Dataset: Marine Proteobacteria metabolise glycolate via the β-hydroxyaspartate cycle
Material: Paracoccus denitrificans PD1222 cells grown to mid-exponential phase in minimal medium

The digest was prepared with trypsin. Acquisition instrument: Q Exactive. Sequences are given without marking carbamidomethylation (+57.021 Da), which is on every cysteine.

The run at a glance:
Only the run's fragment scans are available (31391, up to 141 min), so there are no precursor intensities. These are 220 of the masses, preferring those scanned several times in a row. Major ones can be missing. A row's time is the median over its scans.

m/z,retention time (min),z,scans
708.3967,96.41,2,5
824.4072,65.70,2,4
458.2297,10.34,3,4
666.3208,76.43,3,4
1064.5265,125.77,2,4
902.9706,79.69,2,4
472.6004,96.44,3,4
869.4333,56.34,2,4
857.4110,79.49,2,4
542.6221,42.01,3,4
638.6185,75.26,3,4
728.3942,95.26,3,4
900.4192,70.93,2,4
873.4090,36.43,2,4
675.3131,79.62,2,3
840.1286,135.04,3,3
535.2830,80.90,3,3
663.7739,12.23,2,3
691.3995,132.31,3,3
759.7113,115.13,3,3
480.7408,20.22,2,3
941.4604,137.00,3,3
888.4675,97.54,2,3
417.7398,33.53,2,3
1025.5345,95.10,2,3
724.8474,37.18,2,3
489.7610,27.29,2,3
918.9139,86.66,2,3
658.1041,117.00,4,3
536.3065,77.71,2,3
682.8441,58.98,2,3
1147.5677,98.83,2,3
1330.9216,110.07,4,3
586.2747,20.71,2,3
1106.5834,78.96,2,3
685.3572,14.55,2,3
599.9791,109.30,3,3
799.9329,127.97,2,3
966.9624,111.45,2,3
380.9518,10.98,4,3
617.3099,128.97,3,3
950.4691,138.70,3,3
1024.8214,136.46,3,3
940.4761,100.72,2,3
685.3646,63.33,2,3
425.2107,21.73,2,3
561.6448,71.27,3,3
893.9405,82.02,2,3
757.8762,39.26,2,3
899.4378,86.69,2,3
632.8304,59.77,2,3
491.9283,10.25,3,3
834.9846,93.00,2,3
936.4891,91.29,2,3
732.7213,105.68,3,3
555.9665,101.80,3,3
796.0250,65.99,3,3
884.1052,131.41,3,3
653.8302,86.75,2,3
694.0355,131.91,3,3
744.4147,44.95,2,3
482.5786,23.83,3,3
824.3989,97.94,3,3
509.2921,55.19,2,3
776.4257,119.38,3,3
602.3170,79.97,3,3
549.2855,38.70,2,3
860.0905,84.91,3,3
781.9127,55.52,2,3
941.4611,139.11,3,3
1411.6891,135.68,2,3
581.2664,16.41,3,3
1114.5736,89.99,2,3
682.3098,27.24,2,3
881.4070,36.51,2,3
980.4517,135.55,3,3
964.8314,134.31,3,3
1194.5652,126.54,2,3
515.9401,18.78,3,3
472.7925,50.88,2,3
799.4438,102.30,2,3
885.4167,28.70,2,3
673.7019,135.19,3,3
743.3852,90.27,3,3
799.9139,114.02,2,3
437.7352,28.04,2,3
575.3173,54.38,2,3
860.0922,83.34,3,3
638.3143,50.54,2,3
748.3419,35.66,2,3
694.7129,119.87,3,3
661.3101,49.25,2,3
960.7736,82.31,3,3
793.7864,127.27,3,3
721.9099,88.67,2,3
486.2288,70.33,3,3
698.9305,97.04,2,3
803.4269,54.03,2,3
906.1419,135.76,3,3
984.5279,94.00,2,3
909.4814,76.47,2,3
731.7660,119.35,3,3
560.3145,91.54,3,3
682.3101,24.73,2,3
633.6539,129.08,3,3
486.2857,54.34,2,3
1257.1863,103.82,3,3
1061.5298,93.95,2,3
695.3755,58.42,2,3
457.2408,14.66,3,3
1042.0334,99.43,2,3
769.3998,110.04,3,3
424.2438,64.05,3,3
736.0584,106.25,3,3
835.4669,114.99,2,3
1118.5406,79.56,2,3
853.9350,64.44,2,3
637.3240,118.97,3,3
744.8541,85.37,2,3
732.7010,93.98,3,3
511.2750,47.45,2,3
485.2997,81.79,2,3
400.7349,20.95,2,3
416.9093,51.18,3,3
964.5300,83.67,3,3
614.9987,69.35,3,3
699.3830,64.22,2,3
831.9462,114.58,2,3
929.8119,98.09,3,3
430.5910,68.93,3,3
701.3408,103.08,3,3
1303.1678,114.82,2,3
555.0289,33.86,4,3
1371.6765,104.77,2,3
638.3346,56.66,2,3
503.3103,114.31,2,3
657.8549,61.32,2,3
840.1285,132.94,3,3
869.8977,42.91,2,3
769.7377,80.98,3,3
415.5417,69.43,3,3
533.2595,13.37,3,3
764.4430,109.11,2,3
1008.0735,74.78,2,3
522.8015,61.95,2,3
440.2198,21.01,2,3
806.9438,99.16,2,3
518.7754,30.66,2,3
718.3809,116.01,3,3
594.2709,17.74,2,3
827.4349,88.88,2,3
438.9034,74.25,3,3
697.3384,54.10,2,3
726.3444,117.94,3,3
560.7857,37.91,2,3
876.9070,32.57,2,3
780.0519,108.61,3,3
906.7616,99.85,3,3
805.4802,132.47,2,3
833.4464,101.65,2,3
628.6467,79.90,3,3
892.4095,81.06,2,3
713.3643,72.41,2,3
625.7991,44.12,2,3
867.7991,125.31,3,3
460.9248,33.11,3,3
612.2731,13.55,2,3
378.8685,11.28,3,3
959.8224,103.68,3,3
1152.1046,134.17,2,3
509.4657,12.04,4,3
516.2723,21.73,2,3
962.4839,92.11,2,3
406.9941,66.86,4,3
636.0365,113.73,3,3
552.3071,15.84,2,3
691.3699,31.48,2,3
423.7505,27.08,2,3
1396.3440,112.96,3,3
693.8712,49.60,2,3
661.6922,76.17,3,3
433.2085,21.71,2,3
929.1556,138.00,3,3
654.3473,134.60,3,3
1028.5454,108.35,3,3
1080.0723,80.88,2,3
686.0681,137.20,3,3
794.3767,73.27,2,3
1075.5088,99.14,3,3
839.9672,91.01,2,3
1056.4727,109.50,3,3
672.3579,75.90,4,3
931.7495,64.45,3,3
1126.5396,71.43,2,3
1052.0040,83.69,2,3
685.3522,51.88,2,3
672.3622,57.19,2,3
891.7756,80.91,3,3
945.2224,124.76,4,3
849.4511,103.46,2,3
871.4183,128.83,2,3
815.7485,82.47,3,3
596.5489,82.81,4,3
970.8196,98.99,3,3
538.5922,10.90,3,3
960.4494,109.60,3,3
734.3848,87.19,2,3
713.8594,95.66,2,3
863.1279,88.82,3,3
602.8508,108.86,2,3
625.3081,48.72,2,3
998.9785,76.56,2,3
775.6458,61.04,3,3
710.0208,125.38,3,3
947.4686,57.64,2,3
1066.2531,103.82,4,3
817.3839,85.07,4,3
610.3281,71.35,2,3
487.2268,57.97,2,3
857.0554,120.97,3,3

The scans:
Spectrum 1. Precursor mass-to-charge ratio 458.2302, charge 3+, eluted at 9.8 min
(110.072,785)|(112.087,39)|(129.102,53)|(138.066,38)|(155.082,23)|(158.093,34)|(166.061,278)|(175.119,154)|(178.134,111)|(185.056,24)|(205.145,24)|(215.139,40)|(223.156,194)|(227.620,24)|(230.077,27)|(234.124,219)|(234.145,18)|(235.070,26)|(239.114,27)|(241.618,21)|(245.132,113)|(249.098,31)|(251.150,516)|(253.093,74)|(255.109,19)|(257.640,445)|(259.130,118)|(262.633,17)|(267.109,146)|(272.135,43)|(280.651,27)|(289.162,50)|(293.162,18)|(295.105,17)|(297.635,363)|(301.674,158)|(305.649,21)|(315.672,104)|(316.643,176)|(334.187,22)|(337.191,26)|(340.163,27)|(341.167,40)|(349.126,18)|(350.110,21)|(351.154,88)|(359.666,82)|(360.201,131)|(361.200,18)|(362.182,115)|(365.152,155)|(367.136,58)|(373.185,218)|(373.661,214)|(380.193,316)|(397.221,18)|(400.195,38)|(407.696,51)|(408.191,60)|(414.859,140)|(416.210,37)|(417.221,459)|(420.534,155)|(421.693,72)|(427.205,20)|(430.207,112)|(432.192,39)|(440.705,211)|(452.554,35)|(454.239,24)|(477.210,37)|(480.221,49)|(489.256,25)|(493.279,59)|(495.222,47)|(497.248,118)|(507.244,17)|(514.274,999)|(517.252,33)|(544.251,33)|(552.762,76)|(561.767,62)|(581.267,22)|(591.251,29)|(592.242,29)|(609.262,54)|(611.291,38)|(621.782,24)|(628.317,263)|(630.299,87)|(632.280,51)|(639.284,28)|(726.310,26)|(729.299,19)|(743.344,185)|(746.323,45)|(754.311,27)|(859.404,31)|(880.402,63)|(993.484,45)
Peptide matches:
* LHELHDNPGANR (confidence 99%)
Ion assignments: y1 +R (175.12), y2 +N (289.16), y3 +A (360.20), y4 +G (417.22), y5 +P (514.27), y5^2 (257.64), y6 +N (628.32), y7 +D (743.34), y8 +H (880.40), y8^2 (440.71), y9 +L (993.48), y9^2 (497.25), y10^2 +E (561.77), y11^2 +H (630.30), y11^3 (420.53), b2 +LH (251.15), b3 +E (380.19), b4 +L (493.28), b5^2 +H (315.67), b6^2 +D (373.19), b7 +N (859.40), b7^2 (430.21), b9^2 +PG (507.24), y1-NH3 (158.09), y2-NH3 (272.14), y4-NH3 (400.20), y6-NH3 (611.29), y7-NH3 (726.31), y8-NH3^2 (432.19), y10-H2O^2 (552.76), y11-NH3^2 (621.78), b3-H2O (362.18), b7-NH3^2 (421.69), a2 (223.16), precursor-NH3^3 (452.55), int. PG (155.08), int. DN (230.08), int. HE-CO (239.11), int. HE-H2O (249.10), int. HD (253.09), int. HE (267.11), int. NPGA (340.16), int. HDN (367.14), int. LHDN (480.22), int. ELHD (495.22), int. HELH (517.25), imm. H (110.07), imm. R-NH3 (112.09)

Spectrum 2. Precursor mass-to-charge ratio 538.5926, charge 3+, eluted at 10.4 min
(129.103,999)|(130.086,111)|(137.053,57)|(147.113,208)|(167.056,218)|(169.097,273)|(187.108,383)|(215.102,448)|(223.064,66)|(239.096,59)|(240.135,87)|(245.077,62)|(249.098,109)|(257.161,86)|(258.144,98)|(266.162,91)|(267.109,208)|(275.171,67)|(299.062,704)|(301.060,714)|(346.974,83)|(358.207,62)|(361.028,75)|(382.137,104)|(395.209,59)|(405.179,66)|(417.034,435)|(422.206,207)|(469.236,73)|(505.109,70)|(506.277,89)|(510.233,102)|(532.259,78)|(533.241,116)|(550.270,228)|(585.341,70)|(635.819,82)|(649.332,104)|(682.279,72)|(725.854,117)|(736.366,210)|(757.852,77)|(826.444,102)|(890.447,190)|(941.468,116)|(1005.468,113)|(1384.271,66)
Peptide matches:
* VDEHKDGPSVQM[+15.9949]QK (confidence 99%)
Ion assignments: y1 +K (147.11), y2 +Q (275.17), y3 +M[+15.9949] (422.21), y4 +Q (550.27), y5 +V (649.33), y6 +S (736.37), y8 +GP (890.45), y9 +D (1005.47), y11^2 +HK (635.82), y13^2 +DE (757.85), b2 +VD (215.10), y1-H2O (129.10), y1-NH3 (130.09), y2-H2O (257.16), y2-NH3 (258.14), y3-CH4SO (358.21), y3-NH3 (405.18), y4-H2O (532.26), y4-NH3 (533.24), y8-CH4SO (826.44), y9-CH4SO (941.47), y13-CH4SO^2 (725.85), a2 (187.11), int. DEH (382.14), int. DEHK (510.23)

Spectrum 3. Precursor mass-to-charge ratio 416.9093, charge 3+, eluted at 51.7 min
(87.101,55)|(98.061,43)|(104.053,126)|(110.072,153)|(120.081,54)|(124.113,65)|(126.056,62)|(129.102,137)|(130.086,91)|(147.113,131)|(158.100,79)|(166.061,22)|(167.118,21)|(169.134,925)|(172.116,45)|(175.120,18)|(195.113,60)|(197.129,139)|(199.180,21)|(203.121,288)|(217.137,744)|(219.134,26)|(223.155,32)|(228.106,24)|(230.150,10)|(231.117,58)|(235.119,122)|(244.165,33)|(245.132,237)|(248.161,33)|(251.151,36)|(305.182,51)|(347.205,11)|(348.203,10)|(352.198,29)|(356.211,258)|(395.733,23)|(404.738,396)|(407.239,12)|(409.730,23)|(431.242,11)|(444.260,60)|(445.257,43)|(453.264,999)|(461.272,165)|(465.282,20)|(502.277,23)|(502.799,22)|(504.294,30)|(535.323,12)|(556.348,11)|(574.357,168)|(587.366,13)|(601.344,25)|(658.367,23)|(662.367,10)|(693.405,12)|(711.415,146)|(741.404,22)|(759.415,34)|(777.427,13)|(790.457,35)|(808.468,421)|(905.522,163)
Peptide matches:
* IMVPPHIGVGTK (confidence 99%)
Ion assignments: y1 +K (147.11), y2 +T (248.16), y3 +G (305.18), y5 +GV (461.27), y6 +I (574.36), y7 +H (711.42), y7^2 (356.21), y8 +P (808.47), y8^2 (404.74), y9 +P (905.52), y9^2 (453.26), y10^2 +V (502.80), b2 +IM (245.13), y1-H2O (129.10), y1-NH3 (130.09), y2-H2O (230.15), y6-H2O (556.35), y7-H2O (693.41), y7-H2O^2 (347.21), y8-H2O (790.46), y8-H2O^2 (395.73), y9-H2O^2 (444.26), a2 (217.14), int. PP-CO (167.12), int. VP-CO (169.13), int. PP (195.11), int. VP (197.13), int. MV-CO (203.12), int. HI-CO (223.16), int. MV (231.12), int. PH (235.12), int. HI (251.15), int. PHI (348.20), int. HIGV (407.24), int. VPPH (431.24), int. PPHI (445.26), int. PPHIG (502.28), int. PHIGV (504.29), int. PPHIGV (601.34), imm. M (104.05), imm. H (110.07)

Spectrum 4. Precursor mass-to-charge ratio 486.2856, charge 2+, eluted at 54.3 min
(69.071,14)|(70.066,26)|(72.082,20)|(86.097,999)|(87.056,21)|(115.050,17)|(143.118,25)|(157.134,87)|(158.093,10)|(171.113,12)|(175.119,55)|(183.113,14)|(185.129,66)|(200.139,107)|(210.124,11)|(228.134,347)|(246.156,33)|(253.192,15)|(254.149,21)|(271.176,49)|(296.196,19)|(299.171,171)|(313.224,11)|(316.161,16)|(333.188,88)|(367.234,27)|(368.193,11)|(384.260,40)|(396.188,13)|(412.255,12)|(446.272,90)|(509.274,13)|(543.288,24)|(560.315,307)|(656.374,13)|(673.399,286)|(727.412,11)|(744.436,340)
Peptide matches:
* GGIALNLSAR (confidence 99%)
Ion assignments: y1 +R (175.12), y2 +A (246.16), y3 +S (333.19), y4 +L (446.27), y5 +N (560.32), y6 +L (673.40), y7 +A (744.44), b2 +GG (115.05), b3 +I (228.13), b4 +A (299.17), b5 +L (412.26), y1-NH3 (158.09), y3-NH3 (316.16), y5-NH3 (543.29), y6-NH3 (656.37), y7-NH3 (727.41), b3-H2O (210.12), b6-NH3 (509.27), a2 (87.06), a3 (200.14), a4 (271.18), a5 (384.26), int. GI-CO (143.12), int. IA-CO (157.13), int. GI (171.11), int. IA (185.13), imm. L/I (86.10)

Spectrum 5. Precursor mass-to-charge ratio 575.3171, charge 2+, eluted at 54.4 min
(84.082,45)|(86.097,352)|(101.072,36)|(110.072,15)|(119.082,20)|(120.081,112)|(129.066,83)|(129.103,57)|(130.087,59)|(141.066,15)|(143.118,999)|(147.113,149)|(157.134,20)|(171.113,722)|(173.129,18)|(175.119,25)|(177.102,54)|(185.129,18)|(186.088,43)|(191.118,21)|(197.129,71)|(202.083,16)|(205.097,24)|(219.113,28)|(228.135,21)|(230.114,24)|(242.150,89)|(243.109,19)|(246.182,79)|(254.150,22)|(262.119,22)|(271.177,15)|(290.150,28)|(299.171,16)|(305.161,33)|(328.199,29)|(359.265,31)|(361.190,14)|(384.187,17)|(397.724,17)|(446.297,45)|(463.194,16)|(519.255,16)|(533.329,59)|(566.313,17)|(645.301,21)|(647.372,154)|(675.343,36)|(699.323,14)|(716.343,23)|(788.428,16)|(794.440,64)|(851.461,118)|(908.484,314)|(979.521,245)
Peptide matches:
* GLAGGFNSSIVK (confidence 99%)
Ion assignments: y1 +K (147.11), y2 +V (246.18), y3 +I (359.27), y4 +S (446.30), y5 +S (533.33), y6 +N (647.37), y7 +F (794.44), y7^2 (397.72), y8 +G (851.46), y9 +G (908.48), y10 +A (979.52), b2 +GL (171.11), b3 +A (242.15), b4 +G (299.17), y1-H2O (129.10), y1-NH3 (130.09), a2 (143.12), a4 (271.18), precursor-H2O^2 (566.31), int. AG-CO (101.07), int. AG (129.07), int. LA-CO (157.13), int. GF-CO (177.10), int. LA (185.13), int. AGG (186.09), int. NS (202.08), int. GF (205.10), int. FN (262.12), imm. K-NH3 (84.08), imm. L/I (86.10), imm. F (120.08)

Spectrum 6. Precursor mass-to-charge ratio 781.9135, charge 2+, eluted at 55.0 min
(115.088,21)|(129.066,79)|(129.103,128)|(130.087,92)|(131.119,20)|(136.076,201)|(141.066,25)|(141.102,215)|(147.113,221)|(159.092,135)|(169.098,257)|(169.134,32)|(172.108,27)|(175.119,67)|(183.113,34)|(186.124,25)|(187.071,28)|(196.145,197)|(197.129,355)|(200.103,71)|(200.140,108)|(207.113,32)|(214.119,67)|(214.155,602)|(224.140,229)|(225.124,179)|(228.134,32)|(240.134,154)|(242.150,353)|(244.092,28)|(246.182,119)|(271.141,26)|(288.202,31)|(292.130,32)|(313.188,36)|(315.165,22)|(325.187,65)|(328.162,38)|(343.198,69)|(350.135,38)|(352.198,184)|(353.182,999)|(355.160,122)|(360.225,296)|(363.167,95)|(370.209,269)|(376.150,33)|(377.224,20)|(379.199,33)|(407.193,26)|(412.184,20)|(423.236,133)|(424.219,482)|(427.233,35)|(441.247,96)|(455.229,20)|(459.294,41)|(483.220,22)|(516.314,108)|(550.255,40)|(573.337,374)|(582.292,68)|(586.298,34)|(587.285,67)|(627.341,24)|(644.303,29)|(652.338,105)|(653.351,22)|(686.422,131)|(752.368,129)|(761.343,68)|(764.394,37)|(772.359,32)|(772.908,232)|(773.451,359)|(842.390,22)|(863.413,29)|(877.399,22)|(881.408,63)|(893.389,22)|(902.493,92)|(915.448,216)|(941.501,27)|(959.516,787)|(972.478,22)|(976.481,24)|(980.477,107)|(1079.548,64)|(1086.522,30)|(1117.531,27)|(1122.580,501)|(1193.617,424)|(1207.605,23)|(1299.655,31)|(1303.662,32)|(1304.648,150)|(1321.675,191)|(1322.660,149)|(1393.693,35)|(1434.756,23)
Peptide matches:
* QLQAYGESLGGVNVK (confidence 99%)
Ion assignments: y1 +K (147.11), y2 +V (246.18), y3 +N (360.23), y4 +V (459.29), y5 +G (516.31), y6 +G (573.34), y7 +L (686.42), y8 +S (773.45), y9 +E (902.49), y10 +G (959.52), y11 +Y (1122.58), y12 +A (1193.62), y13 +Q (1321.68), y14 +L (1434.76), b2 +QL (242.15), b3 +Q (370.21), b4 +A (441.25), b8 (877.40), y1-H2O (129.10), y1-NH3 (130.09), y3-NH3 (343.20), y10-H2O (941.50), y13-H2O (1303.66), y13-NH3 (1304.65), y13-H2O^2 (652.34), b2-H2O (224.14), b2-NH3 (225.12), b3-H2O (352.20), b3-NH3 (353.18), b4-H2O (423.24), b4-NH3 (424.22), b5-H2O (586.30), b5-NH3 (587.29), b6-NH3 (644.30), b7-H2O (772.36), b9-H2O (972.48), b11-H2O (1086.52), a2 (214.16), precursor-H2O^2 (772.91), int. QA-CO (172.11), int. VN-CO (186.12), int. GE (187.07), int. QA (200.10), int. VN (214.12), int. LGG (228.13), int. GVN (271.14), int. AYG (292.13), int. LQA (313.19), int. SLGG (315.17), int. GGVN (328.16), int. YGE (350.14), int. QAY (363.17), imm. Y (136.08)

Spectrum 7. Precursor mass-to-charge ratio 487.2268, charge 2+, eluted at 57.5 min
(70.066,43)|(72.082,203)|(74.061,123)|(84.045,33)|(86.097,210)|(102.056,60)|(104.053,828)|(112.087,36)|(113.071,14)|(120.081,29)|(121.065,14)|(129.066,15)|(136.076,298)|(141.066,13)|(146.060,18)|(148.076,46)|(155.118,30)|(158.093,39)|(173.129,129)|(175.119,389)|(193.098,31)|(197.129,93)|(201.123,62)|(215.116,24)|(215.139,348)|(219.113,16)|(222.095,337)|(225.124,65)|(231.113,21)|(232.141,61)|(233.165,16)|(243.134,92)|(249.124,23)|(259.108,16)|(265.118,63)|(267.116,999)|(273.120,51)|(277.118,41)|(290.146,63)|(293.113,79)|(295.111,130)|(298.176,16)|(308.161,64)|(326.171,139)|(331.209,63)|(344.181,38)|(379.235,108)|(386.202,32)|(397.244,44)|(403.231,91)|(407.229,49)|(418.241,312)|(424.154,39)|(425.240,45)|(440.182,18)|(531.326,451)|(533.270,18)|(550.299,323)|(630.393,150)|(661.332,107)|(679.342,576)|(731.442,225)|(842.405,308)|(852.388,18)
Peptide matches:
* MYEFLDR (confidence 99%)
Ion assignments: y1 +R (175.12), y2 +D (290.15), y3 +L (403.23), y4 +F (550.30), y5 +E (679.34), y6 +Y (842.41), b2 +MY (295.11), b3 +E (424.15), y1-NH3 (158.09), y2-NH3 (273.12), y3-NH3 (386.20), y4-NH3 (533.27), y5-H2O (661.33), a2 (267.12), int. EF-CO (249.12), int. EF-H2O (259.11), int. YE-CO (265.12), int. EF (277.12), int. YE (293.11), int. YEF (440.18), imm. E-H2O (84.05), imm. L/I (86.10), imm. E (102.06), imm. M (104.05), imm. R-NH3 (112.09), imm. F (120.08), imm. Y (136.08)

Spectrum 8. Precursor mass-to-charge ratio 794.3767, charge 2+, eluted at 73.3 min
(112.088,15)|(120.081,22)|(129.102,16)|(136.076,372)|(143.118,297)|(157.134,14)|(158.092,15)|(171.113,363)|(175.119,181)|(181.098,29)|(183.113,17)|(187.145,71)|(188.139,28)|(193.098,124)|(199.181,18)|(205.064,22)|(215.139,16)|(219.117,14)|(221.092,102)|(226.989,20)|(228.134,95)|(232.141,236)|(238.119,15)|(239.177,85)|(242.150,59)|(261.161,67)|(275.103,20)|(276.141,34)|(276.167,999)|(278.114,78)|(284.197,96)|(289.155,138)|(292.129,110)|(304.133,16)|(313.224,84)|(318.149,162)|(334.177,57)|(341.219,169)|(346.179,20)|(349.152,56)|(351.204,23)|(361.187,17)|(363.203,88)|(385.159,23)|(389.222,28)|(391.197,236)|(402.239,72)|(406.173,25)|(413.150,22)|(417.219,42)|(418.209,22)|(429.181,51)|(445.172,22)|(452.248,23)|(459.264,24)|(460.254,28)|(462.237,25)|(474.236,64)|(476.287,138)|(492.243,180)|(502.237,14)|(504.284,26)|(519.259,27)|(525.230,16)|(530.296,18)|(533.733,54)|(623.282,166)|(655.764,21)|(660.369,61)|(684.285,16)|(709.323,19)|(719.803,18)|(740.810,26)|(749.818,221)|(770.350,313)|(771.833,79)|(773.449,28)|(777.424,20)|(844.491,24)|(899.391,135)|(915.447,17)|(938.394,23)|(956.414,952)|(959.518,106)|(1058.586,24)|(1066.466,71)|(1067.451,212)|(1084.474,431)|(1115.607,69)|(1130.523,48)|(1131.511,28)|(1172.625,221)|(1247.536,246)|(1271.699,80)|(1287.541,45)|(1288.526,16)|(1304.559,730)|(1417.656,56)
Peptide matches:
* GLIGYQGEFMTDTR (confidence 99%)
Ion assignments: y1 +R (175.12), y2 +T (276.17), y3 +D (391.20), y4 +T (492.24), y5 +M (623.28), y6 +F (770.35), y7 +E (899.39), y8 +G (956.41), y9 +Q (1084.47), y10 +Y (1247.54), y11 +G (1304.56), y12 +I (1417.66), y12^2 (709.32), b2 +GL (171.11), b3 +I (284.20), b4 +G (341.22), b5 +Y (504.28), y1-NH3 (158.09), y4-H2O (474.24), y9-H2O (1066.47), y9-NH3 (1067.45), y9-H2O^2 (533.73), y11-NH3 (1287.54), a2 (143.12), a4 (313.22), a5 (476.29), int. GY-CO (193.10), int. GY (221.09), int. YQ (292.13), int. IGY (334.18), int. GYQ (349.15), int. GYQG (406.17), int. IGYQ (462.24), imm. R-NH3 (112.09), imm. F (120.08), imm. Y (136.08)

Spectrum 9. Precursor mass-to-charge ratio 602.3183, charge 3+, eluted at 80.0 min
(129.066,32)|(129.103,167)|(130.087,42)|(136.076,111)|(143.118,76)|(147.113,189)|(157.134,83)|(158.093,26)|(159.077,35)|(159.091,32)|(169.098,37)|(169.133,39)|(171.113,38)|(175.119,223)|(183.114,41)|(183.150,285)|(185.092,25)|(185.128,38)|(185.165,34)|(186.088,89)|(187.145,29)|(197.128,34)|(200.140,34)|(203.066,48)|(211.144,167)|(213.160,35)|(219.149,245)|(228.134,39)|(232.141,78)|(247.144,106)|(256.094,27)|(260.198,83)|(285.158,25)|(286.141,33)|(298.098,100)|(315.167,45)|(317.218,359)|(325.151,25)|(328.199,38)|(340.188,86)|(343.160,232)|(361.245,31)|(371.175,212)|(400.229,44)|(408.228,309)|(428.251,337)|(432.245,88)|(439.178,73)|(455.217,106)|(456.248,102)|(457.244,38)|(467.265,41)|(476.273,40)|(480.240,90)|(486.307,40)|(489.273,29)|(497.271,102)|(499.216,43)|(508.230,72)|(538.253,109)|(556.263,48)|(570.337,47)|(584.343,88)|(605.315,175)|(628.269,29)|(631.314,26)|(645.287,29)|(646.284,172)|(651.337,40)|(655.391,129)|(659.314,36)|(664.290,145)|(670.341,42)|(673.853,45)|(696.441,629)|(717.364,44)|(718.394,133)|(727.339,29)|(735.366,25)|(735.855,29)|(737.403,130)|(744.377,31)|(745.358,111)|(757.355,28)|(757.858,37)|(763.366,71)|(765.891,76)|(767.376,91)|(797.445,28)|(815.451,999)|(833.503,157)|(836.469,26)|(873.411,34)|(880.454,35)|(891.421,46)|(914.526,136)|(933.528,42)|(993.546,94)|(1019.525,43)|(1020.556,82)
Peptide matches:
* VFTGSDGVQVPLEDTIK (confidence 99%)
Ion assignments: y1 +K (147.11), y2 +I (260.20), y3 +T (361.25), y4 +D (476.27), y5 +E (605.32), y6 +L (718.39), y7 +P (815.45), y7^2 (408.23), y8 +V (914.53), b2 +VF (247.14), b7 (664.29), b8 +V (763.37), b9 +Q (891.42), y1-H2O (129.10), y1-NH3 (130.09), y7-H2O (797.45), b7-H2O (646.28), b8-H2O (745.36), b9-H2O (873.41), a2 (219.15), a8 (735.37), int. GVQ (285.16), int. PLE (340.19), int. PLED (455.22), int. PLEDT (556.26)

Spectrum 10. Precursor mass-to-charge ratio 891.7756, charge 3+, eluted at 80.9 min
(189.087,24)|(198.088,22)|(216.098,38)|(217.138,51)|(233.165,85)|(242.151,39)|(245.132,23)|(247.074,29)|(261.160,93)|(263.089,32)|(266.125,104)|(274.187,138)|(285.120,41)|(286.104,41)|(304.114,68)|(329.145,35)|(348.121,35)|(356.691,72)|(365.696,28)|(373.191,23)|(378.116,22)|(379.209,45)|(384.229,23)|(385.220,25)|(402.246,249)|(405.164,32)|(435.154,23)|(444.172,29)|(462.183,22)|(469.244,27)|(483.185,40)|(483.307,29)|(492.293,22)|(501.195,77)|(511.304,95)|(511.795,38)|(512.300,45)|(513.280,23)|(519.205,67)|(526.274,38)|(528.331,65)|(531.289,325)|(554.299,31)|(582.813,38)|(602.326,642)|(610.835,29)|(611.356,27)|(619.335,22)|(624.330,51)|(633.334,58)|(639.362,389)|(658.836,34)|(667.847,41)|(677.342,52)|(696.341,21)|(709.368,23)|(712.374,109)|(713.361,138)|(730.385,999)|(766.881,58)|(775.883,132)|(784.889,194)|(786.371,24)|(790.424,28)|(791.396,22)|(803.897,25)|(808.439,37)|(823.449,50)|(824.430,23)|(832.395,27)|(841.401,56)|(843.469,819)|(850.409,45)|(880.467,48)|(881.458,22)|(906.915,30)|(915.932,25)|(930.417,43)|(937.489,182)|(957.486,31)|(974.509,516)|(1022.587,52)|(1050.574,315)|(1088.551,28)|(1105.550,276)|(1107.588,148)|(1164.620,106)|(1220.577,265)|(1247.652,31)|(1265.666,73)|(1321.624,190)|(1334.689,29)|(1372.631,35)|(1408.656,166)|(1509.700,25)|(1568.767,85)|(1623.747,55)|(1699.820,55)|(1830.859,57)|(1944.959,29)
Peptide matches:
* FLIHQPSGGIGGTSTDMMIQAEQVR (confidence 99%)
Ion assignments: y2 +VR (274.19), y3 +Q (402.25), y4 +E (531.29), y5 +A (602.33), y6 +Q (730.39), y6^2 (365.70), y7 +I (843.47), y8 +M (974.51), y9 +M (1105.55), y10 +D (1220.58), y11 +T (1321.62), y12 +S (1408.66), y13 +T (1509.70), y15 +GG (1623.75), b2 +FL (261.16), b4 +IH (511.30), b5 +Q (639.36), b7 +PS (823.45), b8 +G (880.47), b9 +G (937.49), b9^2 (469.24), b10 +I (1050.57), b11 +G (1107.59), b11^2 (554.30), b12 +G (1164.62), b12^2 (582.81), b13 +T (1265.67), b13^2 (633.33), b16 +STD (1568.77), b16^2 (784.89), b17 +M (1699.82), b17^2 (850.41), b18 +M (1830.86), b18^2 (915.93), y3-NH3 (385.22), y4-H2O (513.28), y6-H2O (712.37), y6-NH3 (713.36), y6-H2O^2 (356.69), y8-NH3 (957.49), b13-H2O (1247.65), b13-H2O^2 (624.33), b14-H2O (1334.69), b14-H2O^2 (667.85), b16-H2O^2 (775.88), b17-H2O^2 (841.40), a2 (233.17), a4 (483.31), int. TS (189.09), int. GGT-H2O (198.09), int. GGT (216.10), int. MI-CO (217.14), int. IQ (242.15), int. MI (245.13), int. DM (247.07), int. MM (263.09), int. HQ (266.13), int. STD-H2O (286.10), int. STD (304.11), int. QAE (329.15), int. TDM (348.12), int. MIQ (373.19), int. DMM (378.12), int. IHQ (379.21), int. TSTD (405.16), int. STDM (435.15), int. LIHQ (492.29)

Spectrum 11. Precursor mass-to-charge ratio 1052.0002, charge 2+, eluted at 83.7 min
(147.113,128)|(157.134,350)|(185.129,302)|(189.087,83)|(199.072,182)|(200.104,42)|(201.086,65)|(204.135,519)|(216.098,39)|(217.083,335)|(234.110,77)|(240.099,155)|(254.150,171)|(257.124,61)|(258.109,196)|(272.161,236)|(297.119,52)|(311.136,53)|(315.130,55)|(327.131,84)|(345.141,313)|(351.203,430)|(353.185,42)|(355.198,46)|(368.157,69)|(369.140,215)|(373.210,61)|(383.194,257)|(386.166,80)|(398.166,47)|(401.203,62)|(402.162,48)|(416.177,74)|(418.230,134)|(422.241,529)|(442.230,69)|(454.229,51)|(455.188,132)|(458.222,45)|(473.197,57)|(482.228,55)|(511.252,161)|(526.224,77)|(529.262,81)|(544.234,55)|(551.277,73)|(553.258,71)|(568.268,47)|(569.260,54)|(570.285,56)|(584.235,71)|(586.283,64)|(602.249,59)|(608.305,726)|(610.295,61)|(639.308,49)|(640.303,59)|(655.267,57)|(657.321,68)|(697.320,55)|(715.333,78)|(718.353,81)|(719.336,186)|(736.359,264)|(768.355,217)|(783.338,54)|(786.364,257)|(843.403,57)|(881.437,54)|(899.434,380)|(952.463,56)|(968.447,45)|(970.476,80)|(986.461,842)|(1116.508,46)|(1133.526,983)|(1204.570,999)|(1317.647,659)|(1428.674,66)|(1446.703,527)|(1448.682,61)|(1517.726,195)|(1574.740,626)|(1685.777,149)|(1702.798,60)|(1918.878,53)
Peptide matches:
* ALSEQGAELAFSYQGEAFGK (confidence 90%)
Ion assignments: y1 +K (147.11), y2 +G (204.14), y3 +F (351.20), y4 +A (422.24), y5 +E (551.28), y6 +G (608.31), y7 +Q (736.36), y9 +SY (986.46), y10 +F (1133.53), y12 +LA (1317.65), y13 +E (1446.70), y14 +A (1517.73), y15 +G (1574.74), y16 +Q (1702.80), y18 +SE (1918.88), b2 +AL (185.13), b3 +S (272.16), b4 +E (401.20), b5 +Q (529.26), b6 +G (586.28), b7 +A (657.32), b8 +E (786.36), b9 +L (899.43), b10 +A (970.48), b12 +FS (1204.57), y7-H2O (718.35), y7-NH3 (719.34), y9-H2O (968.45), y10-NH3 (1116.51), y13-H2O (1428.67), y13-NH3^2 (715.33), y16-NH3 (1685.78), y16-NH3^2 (843.40), b3-H2O (254.15), b4-H2O (383.19), b5-H2O (511.25), b6-H2O (568.27), b6-NH3 (569.26), b7-H2O (639.31), b7-NH3 (640.30), b8-H2O (768.36), b9-H2O (881.44), b10-H2O (952.46), a2 (157.13), a4 (373.21), int. SE-CO (189.09), int. SE-H2O (199.07), int. AE (201.09), int. SE (217.08), int. EQ-H2O (240.10), int. QGA (257.12), int. EQ (258.11), int. EQG-H2O (297.12), int. EQG (315.13), int. SEQ-H2O (327.13), int. SEQ (345.14), int. EQGA (386.17), int. SEQG (402.16), int. LSEQ (458.22)

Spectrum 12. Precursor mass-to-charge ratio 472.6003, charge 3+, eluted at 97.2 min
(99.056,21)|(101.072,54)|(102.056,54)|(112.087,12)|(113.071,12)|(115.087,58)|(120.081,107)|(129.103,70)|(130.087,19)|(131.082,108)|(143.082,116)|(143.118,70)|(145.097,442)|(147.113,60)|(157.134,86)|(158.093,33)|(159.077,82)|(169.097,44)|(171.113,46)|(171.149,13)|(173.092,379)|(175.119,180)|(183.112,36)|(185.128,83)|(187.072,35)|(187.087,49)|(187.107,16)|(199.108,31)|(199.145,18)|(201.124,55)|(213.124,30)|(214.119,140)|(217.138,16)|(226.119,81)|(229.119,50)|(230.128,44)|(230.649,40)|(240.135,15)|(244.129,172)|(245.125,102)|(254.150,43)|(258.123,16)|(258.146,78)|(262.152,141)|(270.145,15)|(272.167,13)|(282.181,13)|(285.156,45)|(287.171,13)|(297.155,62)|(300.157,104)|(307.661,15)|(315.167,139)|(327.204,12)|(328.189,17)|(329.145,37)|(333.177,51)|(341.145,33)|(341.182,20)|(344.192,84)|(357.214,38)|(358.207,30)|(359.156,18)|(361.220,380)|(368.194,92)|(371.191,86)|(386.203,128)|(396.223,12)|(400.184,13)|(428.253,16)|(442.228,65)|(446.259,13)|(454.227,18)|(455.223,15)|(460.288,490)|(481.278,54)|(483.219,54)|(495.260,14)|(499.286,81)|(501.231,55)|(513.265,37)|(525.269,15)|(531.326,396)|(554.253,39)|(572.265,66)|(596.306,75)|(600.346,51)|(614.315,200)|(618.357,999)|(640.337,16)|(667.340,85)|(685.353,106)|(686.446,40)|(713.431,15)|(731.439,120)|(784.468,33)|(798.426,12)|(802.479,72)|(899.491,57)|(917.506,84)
Peptide matches:
* TAAAALDALSAVVSR (confidence 99%)
Ion assignments: y1 +R (175.12), y2 +S (262.15), y3 +V (361.22), y4 +V (460.29), y4^2 (230.65), y5 +A (531.33), y6 +S (618.36), y7 +L (731.44), y8 +A (802.48), y9 +D (917.51), b2 +TA (173.09), b3 +A (244.13), b4 +A (315.17), b5 +A (386.20), b6 +L (499.29), b7 +D (614.32), b8 +A (685.35), y1-NH3 (158.09), y2-NH3 (245.13), y3-NH3 (344.19), y6-H2O (600.35), y7-H2O (713.43), y8-H2O (784.47), y9-H2O (899.49), b3-H2O (226.12), b4-H2O (297.16), b5-H2O (368.19), b6-H2O (481.28), b7-H2O (596.31), b8-H2O (667.34), a2 (145.10), a4 (287.17), a5 (358.21), int. AA-CO (115.09), int. SA-CO (131.08), int. AA (143.08), int. AV-CO (143.12), int. AL-CO (157.13), int. SA (159.08), int. VS-H2O (169.10), int. AV (171.11), int. VV-CO (171.15), int. LS-H2O (183.11), int. AL (185.13), int. DA (187.07), int. VS (187.11), int. VV (199.15), int. LS (201.12), int. AAA (214.12), int. LD (229.12), int. SAV-H2O (240.14), int. SAV (258.15), int. AAAA (285.16), int. ALD (300.16), int. AAAL (327.20), int. SAVV (357.21), int. AALD (371.19), imm. R-NH3 (112.09)

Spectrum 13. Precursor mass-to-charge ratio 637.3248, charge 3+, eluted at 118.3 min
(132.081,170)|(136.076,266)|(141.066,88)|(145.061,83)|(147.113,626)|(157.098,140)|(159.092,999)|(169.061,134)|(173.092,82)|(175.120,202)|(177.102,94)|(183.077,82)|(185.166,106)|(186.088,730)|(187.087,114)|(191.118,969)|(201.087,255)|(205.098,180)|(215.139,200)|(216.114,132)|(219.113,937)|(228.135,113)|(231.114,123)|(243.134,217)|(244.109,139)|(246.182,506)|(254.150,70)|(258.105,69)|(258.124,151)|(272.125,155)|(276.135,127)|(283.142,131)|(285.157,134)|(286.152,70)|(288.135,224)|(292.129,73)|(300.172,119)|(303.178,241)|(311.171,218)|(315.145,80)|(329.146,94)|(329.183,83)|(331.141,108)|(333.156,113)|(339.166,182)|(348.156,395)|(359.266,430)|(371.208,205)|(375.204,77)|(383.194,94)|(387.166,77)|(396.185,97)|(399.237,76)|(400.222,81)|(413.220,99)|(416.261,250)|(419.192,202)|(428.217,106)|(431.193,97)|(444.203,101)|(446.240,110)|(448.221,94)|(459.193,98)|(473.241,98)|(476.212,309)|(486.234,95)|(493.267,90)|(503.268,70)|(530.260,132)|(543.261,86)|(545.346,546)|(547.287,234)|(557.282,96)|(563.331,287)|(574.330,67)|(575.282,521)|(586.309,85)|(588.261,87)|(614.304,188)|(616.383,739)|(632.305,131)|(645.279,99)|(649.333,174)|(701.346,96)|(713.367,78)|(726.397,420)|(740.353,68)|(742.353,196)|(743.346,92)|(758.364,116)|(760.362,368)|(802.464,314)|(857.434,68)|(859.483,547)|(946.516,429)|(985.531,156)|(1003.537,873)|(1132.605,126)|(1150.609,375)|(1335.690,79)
Peptide matches:
* FAEAGVGQFGSGWAWLVK (confidence 99%)
Ion assignments: y1 +K (147.11), y2 +V (246.18), y3 +L (359.27), y4 +W (545.35), y5 +A (616.38), y6 +W (802.46), y7 +G (859.48), y8 +S (946.52), y9 +G (1003.54), y10 +F (1150.61), y12 +GQ (1335.69), b2 +FA (219.11), b3 +E (348.16), b4 +A (419.19), b5 +G (476.21), b6 +V (575.28), b7 +G (632.31), b8 +Q (760.36), y9-H2O (985.53), y9-H2O^2 (493.27), y10-H2O (1132.61), b8-H2O (742.35), a2 (191.12), a5 (448.22), a6 (547.29), int. GS (145.06), int. GV (157.10), int. AE-CO (173.09), int. FG-CO (177.10), int. AE-H2O (183.08), int. GQ (186.09), int. AE (201.09), int. FG (205.10), int. GW-CO (216.11), int. AGV (228.14), int. GW (244.11), int. WA (258.12), int. AEA (272.13), int. QF (276.14), int. VGQ (285.16), int. FGS (292.13), int. WL (300.17), int. GWA (315.15), int. AEAG (329.15), int. SGW (331.14), int. GQF (333.16), int. AWL (371.21), int. WLV (399.24), int. WAW (444.20), imm. W (159.09)

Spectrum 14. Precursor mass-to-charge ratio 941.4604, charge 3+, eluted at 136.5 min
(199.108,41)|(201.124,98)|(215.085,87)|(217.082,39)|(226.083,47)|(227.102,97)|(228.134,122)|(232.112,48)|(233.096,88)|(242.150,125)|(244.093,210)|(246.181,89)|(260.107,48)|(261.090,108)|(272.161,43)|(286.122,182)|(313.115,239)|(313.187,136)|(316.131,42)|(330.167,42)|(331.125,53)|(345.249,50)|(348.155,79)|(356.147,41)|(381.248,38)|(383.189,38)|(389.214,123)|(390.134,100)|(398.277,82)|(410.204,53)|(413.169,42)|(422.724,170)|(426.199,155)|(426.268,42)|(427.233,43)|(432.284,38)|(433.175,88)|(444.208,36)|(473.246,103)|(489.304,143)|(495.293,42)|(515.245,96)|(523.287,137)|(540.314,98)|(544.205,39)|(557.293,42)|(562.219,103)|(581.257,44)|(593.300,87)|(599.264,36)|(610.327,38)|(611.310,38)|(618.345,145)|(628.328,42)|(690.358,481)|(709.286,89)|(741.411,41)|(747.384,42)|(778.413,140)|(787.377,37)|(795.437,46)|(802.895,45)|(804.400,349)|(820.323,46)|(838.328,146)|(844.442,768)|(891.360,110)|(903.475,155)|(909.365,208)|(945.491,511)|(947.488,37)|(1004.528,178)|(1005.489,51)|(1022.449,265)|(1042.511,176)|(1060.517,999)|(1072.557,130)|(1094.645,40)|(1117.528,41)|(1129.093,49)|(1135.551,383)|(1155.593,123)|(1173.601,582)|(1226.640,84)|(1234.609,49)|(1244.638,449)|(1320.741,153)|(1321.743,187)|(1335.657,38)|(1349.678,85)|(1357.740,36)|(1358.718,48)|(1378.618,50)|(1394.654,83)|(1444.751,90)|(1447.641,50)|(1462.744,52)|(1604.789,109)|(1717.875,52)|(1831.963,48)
Peptide matches:
* ATMEEFEALLNESLAIDTPEEGSVVK (confidence 99%)
Ion assignments: y2 +VK (246.18), y3 +V (345.25), y4 +S (432.28), y5 +G (489.30), y6 +E (618.35), y7 +E (747.38), y8 +P (844.44), y8^2 (422.72), y9 +T (945.49), y9^2 (473.25), y10 +D (1060.52), y11 +I (1173.60), y12 +A (1244.64), y14 +SL (1444.75), b4 (433.18), b5 +E (562.22), b6 +F (709.29), b7 +E (838.33), b8 +A (909.37), b9 +L (1022.45), b12 +LNE (1378.62), y10-H2O (1042.51), y11-H2O (1155.59), b3-H2O (286.12), b5-H2O (544.21), b7-H2O (820.32), b8-H2O (891.36), b10-H2O (1117.53), b13-H2O (1447.64), int. TP (199.11), int. SL (201.12), int. TM-H2O (215.09), int. ES (217.08), int. NE-H2O (226.08), int. PE (227.10), int. LN (228.13), int. TM (233.10), int. NE (244.09), int. ME (261.09), int. SLA (272.16), int. NES-H2O (313.12), int. ESL (330.17), int. NES (331.13), int. FEA (348.16), int. PEE (356.15), int. MEE (390.13), int. PEEG (413.17), int. LNES (444.21), int. PEEGSV (599.26)

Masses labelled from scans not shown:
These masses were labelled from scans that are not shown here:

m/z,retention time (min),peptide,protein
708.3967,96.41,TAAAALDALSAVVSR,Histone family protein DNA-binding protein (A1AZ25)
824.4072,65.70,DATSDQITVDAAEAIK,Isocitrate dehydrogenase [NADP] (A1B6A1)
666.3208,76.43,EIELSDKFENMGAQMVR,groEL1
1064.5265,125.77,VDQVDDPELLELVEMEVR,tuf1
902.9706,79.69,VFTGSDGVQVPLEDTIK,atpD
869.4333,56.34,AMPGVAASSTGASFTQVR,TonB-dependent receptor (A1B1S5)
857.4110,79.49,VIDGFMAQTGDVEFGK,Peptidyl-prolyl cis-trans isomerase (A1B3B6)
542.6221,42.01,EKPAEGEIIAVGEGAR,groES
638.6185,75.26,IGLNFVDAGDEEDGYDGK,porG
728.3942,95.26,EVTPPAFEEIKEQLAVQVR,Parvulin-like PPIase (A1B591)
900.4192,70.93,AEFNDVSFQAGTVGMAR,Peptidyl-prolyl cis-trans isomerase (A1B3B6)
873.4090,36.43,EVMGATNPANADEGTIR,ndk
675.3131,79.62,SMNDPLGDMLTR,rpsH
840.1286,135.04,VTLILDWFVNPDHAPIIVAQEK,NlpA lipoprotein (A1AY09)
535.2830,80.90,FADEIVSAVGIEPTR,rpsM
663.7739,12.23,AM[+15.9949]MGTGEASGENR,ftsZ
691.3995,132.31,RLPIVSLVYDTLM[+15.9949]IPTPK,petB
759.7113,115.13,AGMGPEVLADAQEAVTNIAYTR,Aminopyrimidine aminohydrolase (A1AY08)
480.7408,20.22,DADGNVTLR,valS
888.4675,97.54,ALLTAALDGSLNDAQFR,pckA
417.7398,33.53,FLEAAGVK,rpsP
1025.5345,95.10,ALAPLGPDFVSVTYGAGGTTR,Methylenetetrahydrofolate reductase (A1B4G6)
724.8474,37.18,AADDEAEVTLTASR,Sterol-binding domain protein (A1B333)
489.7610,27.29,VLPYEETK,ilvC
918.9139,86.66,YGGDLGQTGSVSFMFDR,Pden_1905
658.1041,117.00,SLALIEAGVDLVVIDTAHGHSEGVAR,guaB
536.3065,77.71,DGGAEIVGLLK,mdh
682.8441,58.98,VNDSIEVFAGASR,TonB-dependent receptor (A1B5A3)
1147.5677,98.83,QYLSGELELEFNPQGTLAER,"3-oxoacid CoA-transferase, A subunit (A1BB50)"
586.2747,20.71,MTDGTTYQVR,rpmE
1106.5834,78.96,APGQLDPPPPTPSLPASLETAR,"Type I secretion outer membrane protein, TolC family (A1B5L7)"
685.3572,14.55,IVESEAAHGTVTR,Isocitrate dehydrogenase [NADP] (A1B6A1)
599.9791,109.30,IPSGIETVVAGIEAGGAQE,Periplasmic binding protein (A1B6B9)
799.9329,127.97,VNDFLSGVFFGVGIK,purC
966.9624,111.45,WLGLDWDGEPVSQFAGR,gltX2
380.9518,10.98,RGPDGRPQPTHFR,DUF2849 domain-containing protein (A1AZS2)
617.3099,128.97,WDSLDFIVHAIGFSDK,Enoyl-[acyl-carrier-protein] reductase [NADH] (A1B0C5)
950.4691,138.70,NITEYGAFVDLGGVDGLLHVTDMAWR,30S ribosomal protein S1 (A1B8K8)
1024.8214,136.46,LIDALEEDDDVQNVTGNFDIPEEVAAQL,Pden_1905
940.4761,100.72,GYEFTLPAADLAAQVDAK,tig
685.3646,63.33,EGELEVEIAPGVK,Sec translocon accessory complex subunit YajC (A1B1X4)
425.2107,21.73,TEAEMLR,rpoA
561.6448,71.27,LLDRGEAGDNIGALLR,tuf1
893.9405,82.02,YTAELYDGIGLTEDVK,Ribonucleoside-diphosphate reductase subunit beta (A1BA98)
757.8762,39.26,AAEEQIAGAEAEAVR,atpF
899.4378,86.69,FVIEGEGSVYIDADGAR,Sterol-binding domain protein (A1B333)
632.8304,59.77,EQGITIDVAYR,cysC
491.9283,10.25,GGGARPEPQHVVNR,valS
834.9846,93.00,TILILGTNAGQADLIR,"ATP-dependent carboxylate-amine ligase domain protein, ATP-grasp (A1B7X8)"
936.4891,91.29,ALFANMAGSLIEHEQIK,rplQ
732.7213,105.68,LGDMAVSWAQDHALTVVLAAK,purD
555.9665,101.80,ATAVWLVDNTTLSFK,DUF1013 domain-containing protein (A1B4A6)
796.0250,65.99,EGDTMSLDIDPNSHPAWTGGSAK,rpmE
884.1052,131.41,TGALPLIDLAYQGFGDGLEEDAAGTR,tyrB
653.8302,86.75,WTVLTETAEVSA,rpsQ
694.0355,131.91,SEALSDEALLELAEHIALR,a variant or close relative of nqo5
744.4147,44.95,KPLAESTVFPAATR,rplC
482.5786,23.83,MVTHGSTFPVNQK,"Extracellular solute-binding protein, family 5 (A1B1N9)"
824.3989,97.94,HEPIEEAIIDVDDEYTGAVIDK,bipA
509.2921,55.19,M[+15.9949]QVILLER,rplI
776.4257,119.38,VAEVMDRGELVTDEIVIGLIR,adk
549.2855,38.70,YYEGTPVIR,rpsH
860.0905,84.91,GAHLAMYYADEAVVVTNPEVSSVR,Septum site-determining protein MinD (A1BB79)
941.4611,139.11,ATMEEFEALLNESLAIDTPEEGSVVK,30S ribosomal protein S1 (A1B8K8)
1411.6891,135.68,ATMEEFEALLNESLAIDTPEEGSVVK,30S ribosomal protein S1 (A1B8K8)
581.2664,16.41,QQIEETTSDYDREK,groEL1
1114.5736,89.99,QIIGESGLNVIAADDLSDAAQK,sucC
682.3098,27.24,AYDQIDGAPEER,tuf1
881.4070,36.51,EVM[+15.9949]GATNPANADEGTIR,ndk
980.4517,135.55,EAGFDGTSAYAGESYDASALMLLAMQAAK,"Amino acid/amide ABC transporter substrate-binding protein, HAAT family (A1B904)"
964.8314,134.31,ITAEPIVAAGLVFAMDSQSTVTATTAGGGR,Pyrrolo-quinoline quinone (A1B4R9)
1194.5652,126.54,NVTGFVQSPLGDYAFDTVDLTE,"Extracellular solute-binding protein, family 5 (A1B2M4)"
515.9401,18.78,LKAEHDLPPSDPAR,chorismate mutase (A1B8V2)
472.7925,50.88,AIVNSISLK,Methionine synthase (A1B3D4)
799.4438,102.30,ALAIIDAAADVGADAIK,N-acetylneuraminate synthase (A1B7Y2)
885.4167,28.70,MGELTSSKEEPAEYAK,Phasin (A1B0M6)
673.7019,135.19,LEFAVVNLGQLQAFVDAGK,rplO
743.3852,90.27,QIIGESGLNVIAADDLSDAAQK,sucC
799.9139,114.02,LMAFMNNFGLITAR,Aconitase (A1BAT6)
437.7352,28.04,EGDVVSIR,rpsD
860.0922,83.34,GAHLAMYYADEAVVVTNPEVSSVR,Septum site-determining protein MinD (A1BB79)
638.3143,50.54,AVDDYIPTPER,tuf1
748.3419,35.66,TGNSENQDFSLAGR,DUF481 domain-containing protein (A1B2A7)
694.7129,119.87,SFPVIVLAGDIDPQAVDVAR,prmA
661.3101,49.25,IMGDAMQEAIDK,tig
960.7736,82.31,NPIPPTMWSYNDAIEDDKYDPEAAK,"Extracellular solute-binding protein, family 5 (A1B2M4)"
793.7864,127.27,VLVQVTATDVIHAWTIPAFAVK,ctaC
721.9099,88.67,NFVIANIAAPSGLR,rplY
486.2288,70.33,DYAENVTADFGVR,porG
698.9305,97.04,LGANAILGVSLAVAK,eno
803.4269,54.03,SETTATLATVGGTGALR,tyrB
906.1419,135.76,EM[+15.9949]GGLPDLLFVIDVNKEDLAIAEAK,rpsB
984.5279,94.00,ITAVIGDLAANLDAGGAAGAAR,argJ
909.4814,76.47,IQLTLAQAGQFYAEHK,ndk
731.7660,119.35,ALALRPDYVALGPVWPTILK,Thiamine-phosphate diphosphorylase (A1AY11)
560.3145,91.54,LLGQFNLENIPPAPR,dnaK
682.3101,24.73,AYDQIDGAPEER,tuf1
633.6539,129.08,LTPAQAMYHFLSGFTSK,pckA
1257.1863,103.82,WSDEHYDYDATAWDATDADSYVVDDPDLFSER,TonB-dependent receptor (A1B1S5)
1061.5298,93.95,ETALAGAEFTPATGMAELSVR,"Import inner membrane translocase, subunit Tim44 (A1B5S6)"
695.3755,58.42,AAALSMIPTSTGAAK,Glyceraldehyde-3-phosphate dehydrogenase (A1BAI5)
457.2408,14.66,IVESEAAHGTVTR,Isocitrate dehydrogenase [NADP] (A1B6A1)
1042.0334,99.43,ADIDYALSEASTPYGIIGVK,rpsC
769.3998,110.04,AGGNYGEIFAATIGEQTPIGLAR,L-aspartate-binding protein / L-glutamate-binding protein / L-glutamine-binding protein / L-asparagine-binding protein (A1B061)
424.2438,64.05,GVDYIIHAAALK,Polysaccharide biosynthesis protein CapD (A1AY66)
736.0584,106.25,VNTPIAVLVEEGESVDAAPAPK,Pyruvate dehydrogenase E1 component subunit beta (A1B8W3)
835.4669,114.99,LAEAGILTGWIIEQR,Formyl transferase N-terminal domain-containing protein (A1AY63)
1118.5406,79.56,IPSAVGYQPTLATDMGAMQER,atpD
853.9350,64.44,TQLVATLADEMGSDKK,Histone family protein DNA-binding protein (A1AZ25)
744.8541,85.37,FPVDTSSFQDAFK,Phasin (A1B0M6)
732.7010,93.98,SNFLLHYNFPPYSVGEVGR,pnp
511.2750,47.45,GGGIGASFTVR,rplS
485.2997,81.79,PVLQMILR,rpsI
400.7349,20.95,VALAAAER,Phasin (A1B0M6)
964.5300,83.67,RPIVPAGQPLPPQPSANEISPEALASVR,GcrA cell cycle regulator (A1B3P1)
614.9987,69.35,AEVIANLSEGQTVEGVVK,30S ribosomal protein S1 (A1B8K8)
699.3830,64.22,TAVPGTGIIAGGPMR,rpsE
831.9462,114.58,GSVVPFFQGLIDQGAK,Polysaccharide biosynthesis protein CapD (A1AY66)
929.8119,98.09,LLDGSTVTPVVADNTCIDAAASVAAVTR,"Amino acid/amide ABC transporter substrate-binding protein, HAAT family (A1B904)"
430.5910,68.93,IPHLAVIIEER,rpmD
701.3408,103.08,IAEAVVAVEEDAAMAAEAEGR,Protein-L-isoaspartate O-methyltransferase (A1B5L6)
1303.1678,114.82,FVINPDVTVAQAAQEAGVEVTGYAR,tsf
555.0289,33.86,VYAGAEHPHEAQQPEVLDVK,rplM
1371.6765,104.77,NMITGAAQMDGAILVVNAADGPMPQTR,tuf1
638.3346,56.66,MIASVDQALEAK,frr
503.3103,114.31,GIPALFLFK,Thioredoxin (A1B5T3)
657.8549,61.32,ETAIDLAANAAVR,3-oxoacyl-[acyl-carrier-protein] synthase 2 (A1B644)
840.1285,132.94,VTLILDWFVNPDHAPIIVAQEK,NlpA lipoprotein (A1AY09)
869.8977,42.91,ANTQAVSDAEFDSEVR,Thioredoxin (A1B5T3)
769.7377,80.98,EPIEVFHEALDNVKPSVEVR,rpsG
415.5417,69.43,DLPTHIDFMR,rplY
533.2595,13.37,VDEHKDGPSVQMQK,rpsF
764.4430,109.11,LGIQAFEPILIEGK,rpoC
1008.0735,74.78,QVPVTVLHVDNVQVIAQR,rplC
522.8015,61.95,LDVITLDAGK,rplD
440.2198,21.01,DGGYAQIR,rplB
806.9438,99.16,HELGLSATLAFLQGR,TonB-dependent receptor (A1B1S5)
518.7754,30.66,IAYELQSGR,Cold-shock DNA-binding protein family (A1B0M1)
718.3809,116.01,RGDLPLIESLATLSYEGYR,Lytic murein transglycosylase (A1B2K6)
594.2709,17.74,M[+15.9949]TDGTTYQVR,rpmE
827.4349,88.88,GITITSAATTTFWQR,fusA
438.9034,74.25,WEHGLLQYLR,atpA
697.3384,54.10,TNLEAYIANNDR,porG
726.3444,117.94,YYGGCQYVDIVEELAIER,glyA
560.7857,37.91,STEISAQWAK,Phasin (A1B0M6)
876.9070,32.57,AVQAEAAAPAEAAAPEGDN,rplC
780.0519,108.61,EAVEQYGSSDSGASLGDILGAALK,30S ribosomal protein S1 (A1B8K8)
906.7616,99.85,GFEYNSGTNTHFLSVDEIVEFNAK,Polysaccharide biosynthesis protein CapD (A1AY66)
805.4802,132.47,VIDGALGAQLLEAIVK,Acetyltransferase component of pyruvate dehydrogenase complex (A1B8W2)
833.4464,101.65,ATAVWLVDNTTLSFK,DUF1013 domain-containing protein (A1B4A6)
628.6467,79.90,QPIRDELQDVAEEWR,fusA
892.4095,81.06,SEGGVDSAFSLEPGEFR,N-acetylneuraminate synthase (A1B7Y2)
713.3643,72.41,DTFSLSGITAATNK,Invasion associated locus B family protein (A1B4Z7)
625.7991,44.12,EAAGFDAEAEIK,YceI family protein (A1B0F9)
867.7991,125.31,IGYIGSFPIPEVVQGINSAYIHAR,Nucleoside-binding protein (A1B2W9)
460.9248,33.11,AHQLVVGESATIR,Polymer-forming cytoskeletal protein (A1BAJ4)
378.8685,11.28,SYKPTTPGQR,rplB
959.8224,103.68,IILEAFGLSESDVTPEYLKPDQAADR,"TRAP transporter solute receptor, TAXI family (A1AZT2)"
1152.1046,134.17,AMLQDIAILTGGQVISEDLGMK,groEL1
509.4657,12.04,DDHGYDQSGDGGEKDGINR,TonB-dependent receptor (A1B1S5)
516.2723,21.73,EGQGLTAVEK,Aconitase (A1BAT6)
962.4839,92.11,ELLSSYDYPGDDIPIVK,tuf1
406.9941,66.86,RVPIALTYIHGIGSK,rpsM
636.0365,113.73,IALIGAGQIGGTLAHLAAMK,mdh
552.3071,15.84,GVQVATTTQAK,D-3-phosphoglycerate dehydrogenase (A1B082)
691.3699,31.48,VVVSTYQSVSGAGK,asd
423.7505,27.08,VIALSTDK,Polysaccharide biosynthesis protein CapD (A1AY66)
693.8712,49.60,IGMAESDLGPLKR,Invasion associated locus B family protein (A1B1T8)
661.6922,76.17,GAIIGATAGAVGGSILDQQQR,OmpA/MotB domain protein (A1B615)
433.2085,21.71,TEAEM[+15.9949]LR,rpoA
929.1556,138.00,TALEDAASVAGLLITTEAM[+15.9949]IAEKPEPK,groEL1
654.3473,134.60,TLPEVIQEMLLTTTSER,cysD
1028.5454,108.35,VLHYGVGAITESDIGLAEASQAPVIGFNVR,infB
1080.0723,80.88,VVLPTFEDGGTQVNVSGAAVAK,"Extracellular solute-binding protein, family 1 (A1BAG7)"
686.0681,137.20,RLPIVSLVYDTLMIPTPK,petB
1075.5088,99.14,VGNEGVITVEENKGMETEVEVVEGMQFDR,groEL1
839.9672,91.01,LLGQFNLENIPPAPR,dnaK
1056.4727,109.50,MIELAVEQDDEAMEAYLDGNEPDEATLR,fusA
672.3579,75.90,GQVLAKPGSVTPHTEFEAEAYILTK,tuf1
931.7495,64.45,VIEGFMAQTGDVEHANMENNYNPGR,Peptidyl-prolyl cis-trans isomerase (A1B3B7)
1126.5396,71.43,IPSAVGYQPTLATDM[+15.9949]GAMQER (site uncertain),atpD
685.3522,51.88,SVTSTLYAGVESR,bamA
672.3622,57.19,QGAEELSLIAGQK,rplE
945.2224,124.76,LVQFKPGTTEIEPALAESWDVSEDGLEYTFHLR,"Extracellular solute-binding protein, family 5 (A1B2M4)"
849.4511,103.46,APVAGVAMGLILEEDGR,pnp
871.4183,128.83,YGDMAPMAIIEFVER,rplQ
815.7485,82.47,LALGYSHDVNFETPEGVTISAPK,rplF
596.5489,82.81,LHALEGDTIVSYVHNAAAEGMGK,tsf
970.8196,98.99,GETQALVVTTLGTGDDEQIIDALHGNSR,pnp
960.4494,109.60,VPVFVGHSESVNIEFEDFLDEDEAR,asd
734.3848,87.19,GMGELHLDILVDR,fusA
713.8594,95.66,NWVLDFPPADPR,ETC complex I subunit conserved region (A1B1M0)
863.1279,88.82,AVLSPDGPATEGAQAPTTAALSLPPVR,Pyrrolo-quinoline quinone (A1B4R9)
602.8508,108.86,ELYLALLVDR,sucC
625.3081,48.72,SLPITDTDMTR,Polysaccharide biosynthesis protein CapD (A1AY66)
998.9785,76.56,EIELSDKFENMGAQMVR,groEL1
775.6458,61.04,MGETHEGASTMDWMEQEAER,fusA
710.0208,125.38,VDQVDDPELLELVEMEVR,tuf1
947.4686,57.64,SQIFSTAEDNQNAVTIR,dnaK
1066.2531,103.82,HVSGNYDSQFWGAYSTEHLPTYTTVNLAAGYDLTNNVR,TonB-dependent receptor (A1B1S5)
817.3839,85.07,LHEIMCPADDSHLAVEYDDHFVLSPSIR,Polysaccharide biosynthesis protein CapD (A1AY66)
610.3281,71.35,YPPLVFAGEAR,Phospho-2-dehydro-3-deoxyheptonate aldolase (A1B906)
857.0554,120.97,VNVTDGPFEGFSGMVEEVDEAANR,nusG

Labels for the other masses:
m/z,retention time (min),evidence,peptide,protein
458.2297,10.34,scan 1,LHELHDNPGANR,rplO
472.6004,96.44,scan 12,TAAAALDALSAVVSR,Histone family protein DNA-binding protein (A1AZ25)
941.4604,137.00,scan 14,ATMEEFEALLNESLAIDTPEEGSVVK,30S ribosomal protein S1 (A1B8K8)
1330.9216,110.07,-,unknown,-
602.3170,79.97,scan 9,VFTGSDGVQVPLEDTIK,atpD
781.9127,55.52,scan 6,QLQAYGESLGGVNVK,"Amino acid ABC transporter substrate-binding protein, PAAT family (A1AZY4)"
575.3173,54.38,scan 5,GLAGGFNSSIVK,atpG
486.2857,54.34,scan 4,GGIALNLSAR,TonB-dependent receptor (A1B1S5)
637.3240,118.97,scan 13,FAEAGVGQFGSGWAWLVK,Superoxide dismutase (A1AZD6)
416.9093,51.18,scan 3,IMVPPHIGVGTK,efp
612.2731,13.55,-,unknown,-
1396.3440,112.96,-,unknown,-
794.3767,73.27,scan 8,GLIGYQGEFMTDTR,bipA
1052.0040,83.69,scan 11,ALSEQGAELAFSYQGEAFGK,Enoyl-[acyl-carrier-protein] reductase [NADH] (A1B2K4)
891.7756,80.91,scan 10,FLIHQPSGGIGGTSTDMMIQAEQVR,clpP
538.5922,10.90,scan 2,VDEHKDGPSVQM[+15.9949]QK,rpsF
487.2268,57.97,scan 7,MYEFLDR,rplE

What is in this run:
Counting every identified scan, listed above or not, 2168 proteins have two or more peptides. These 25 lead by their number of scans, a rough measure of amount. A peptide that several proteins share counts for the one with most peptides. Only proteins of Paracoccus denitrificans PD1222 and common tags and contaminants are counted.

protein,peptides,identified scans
"Porin (porG, P95467)",17,623
"Chaperonin GroEL (groEL1, A1B877)",51,518
"Elongation factor Tu (tuf1, A1B002)",43,283
"Elongation factor Ts (tsf, A1B8E8)",32,226
"ATP synthase subunit beta (atpD, A1B8P0)",27,202
"Elongation factor G (fusA, A1B023)",48,177
"30S ribosomal protein S1 (Pden_3786, A1B8K8)",35,172
"Malate dehydrogenase (mdh, A1AZH9)",22,153
"TonB-dependent receptor (Pden_1368, A1B1S5)",41,152
"DNA-directed RNA polymerase subunit beta' (rpoC, A1B017)",77,149
"Polysaccharide biosynthesis protein CapD (Pden_0093, A1AY66)",30,148
"Polyribonucleotide nucleotidyltransferase (pnp, A1B5P9)",46,145
"ATP synthase subunit alpha (atpA, A1B8N8)",40,138
"DNA-directed RNA polymerase subunit beta (rpoB, A1B015)",77,137
"Succinate--CoA ligase [ADP-forming] subunit beta (sucC, A1AZH7)",30,129
"Small ribosomal subunit protein uS11 (rpsK, A1B051)",10,123
"Trigger factor (tig, A1B0F4)",40,116
"Extracellular solute-binding protein, family 5 (Pden_1328, A1B1N9)",42,109
"Large ribosomal subunit protein bL12 (rplL, A1B014)",14,104
"Large ribosomal subunit protein uL1 (rplA, A1B012)",16,99
"Phasin (Pden_0959, A1B0M6)",21,97
"Large ribosomal subunit protein bL9 (rplI, A1B0F6)",19,97
"Large ribosomal subunit protein uL4 (rplD, A1B028)",12,97
"Nucleoside diphosphate kinase (ndk, A1B2U9)",12,96
"Large ribosomal subunit protein uL10 (rplJ, A1B013)",7,96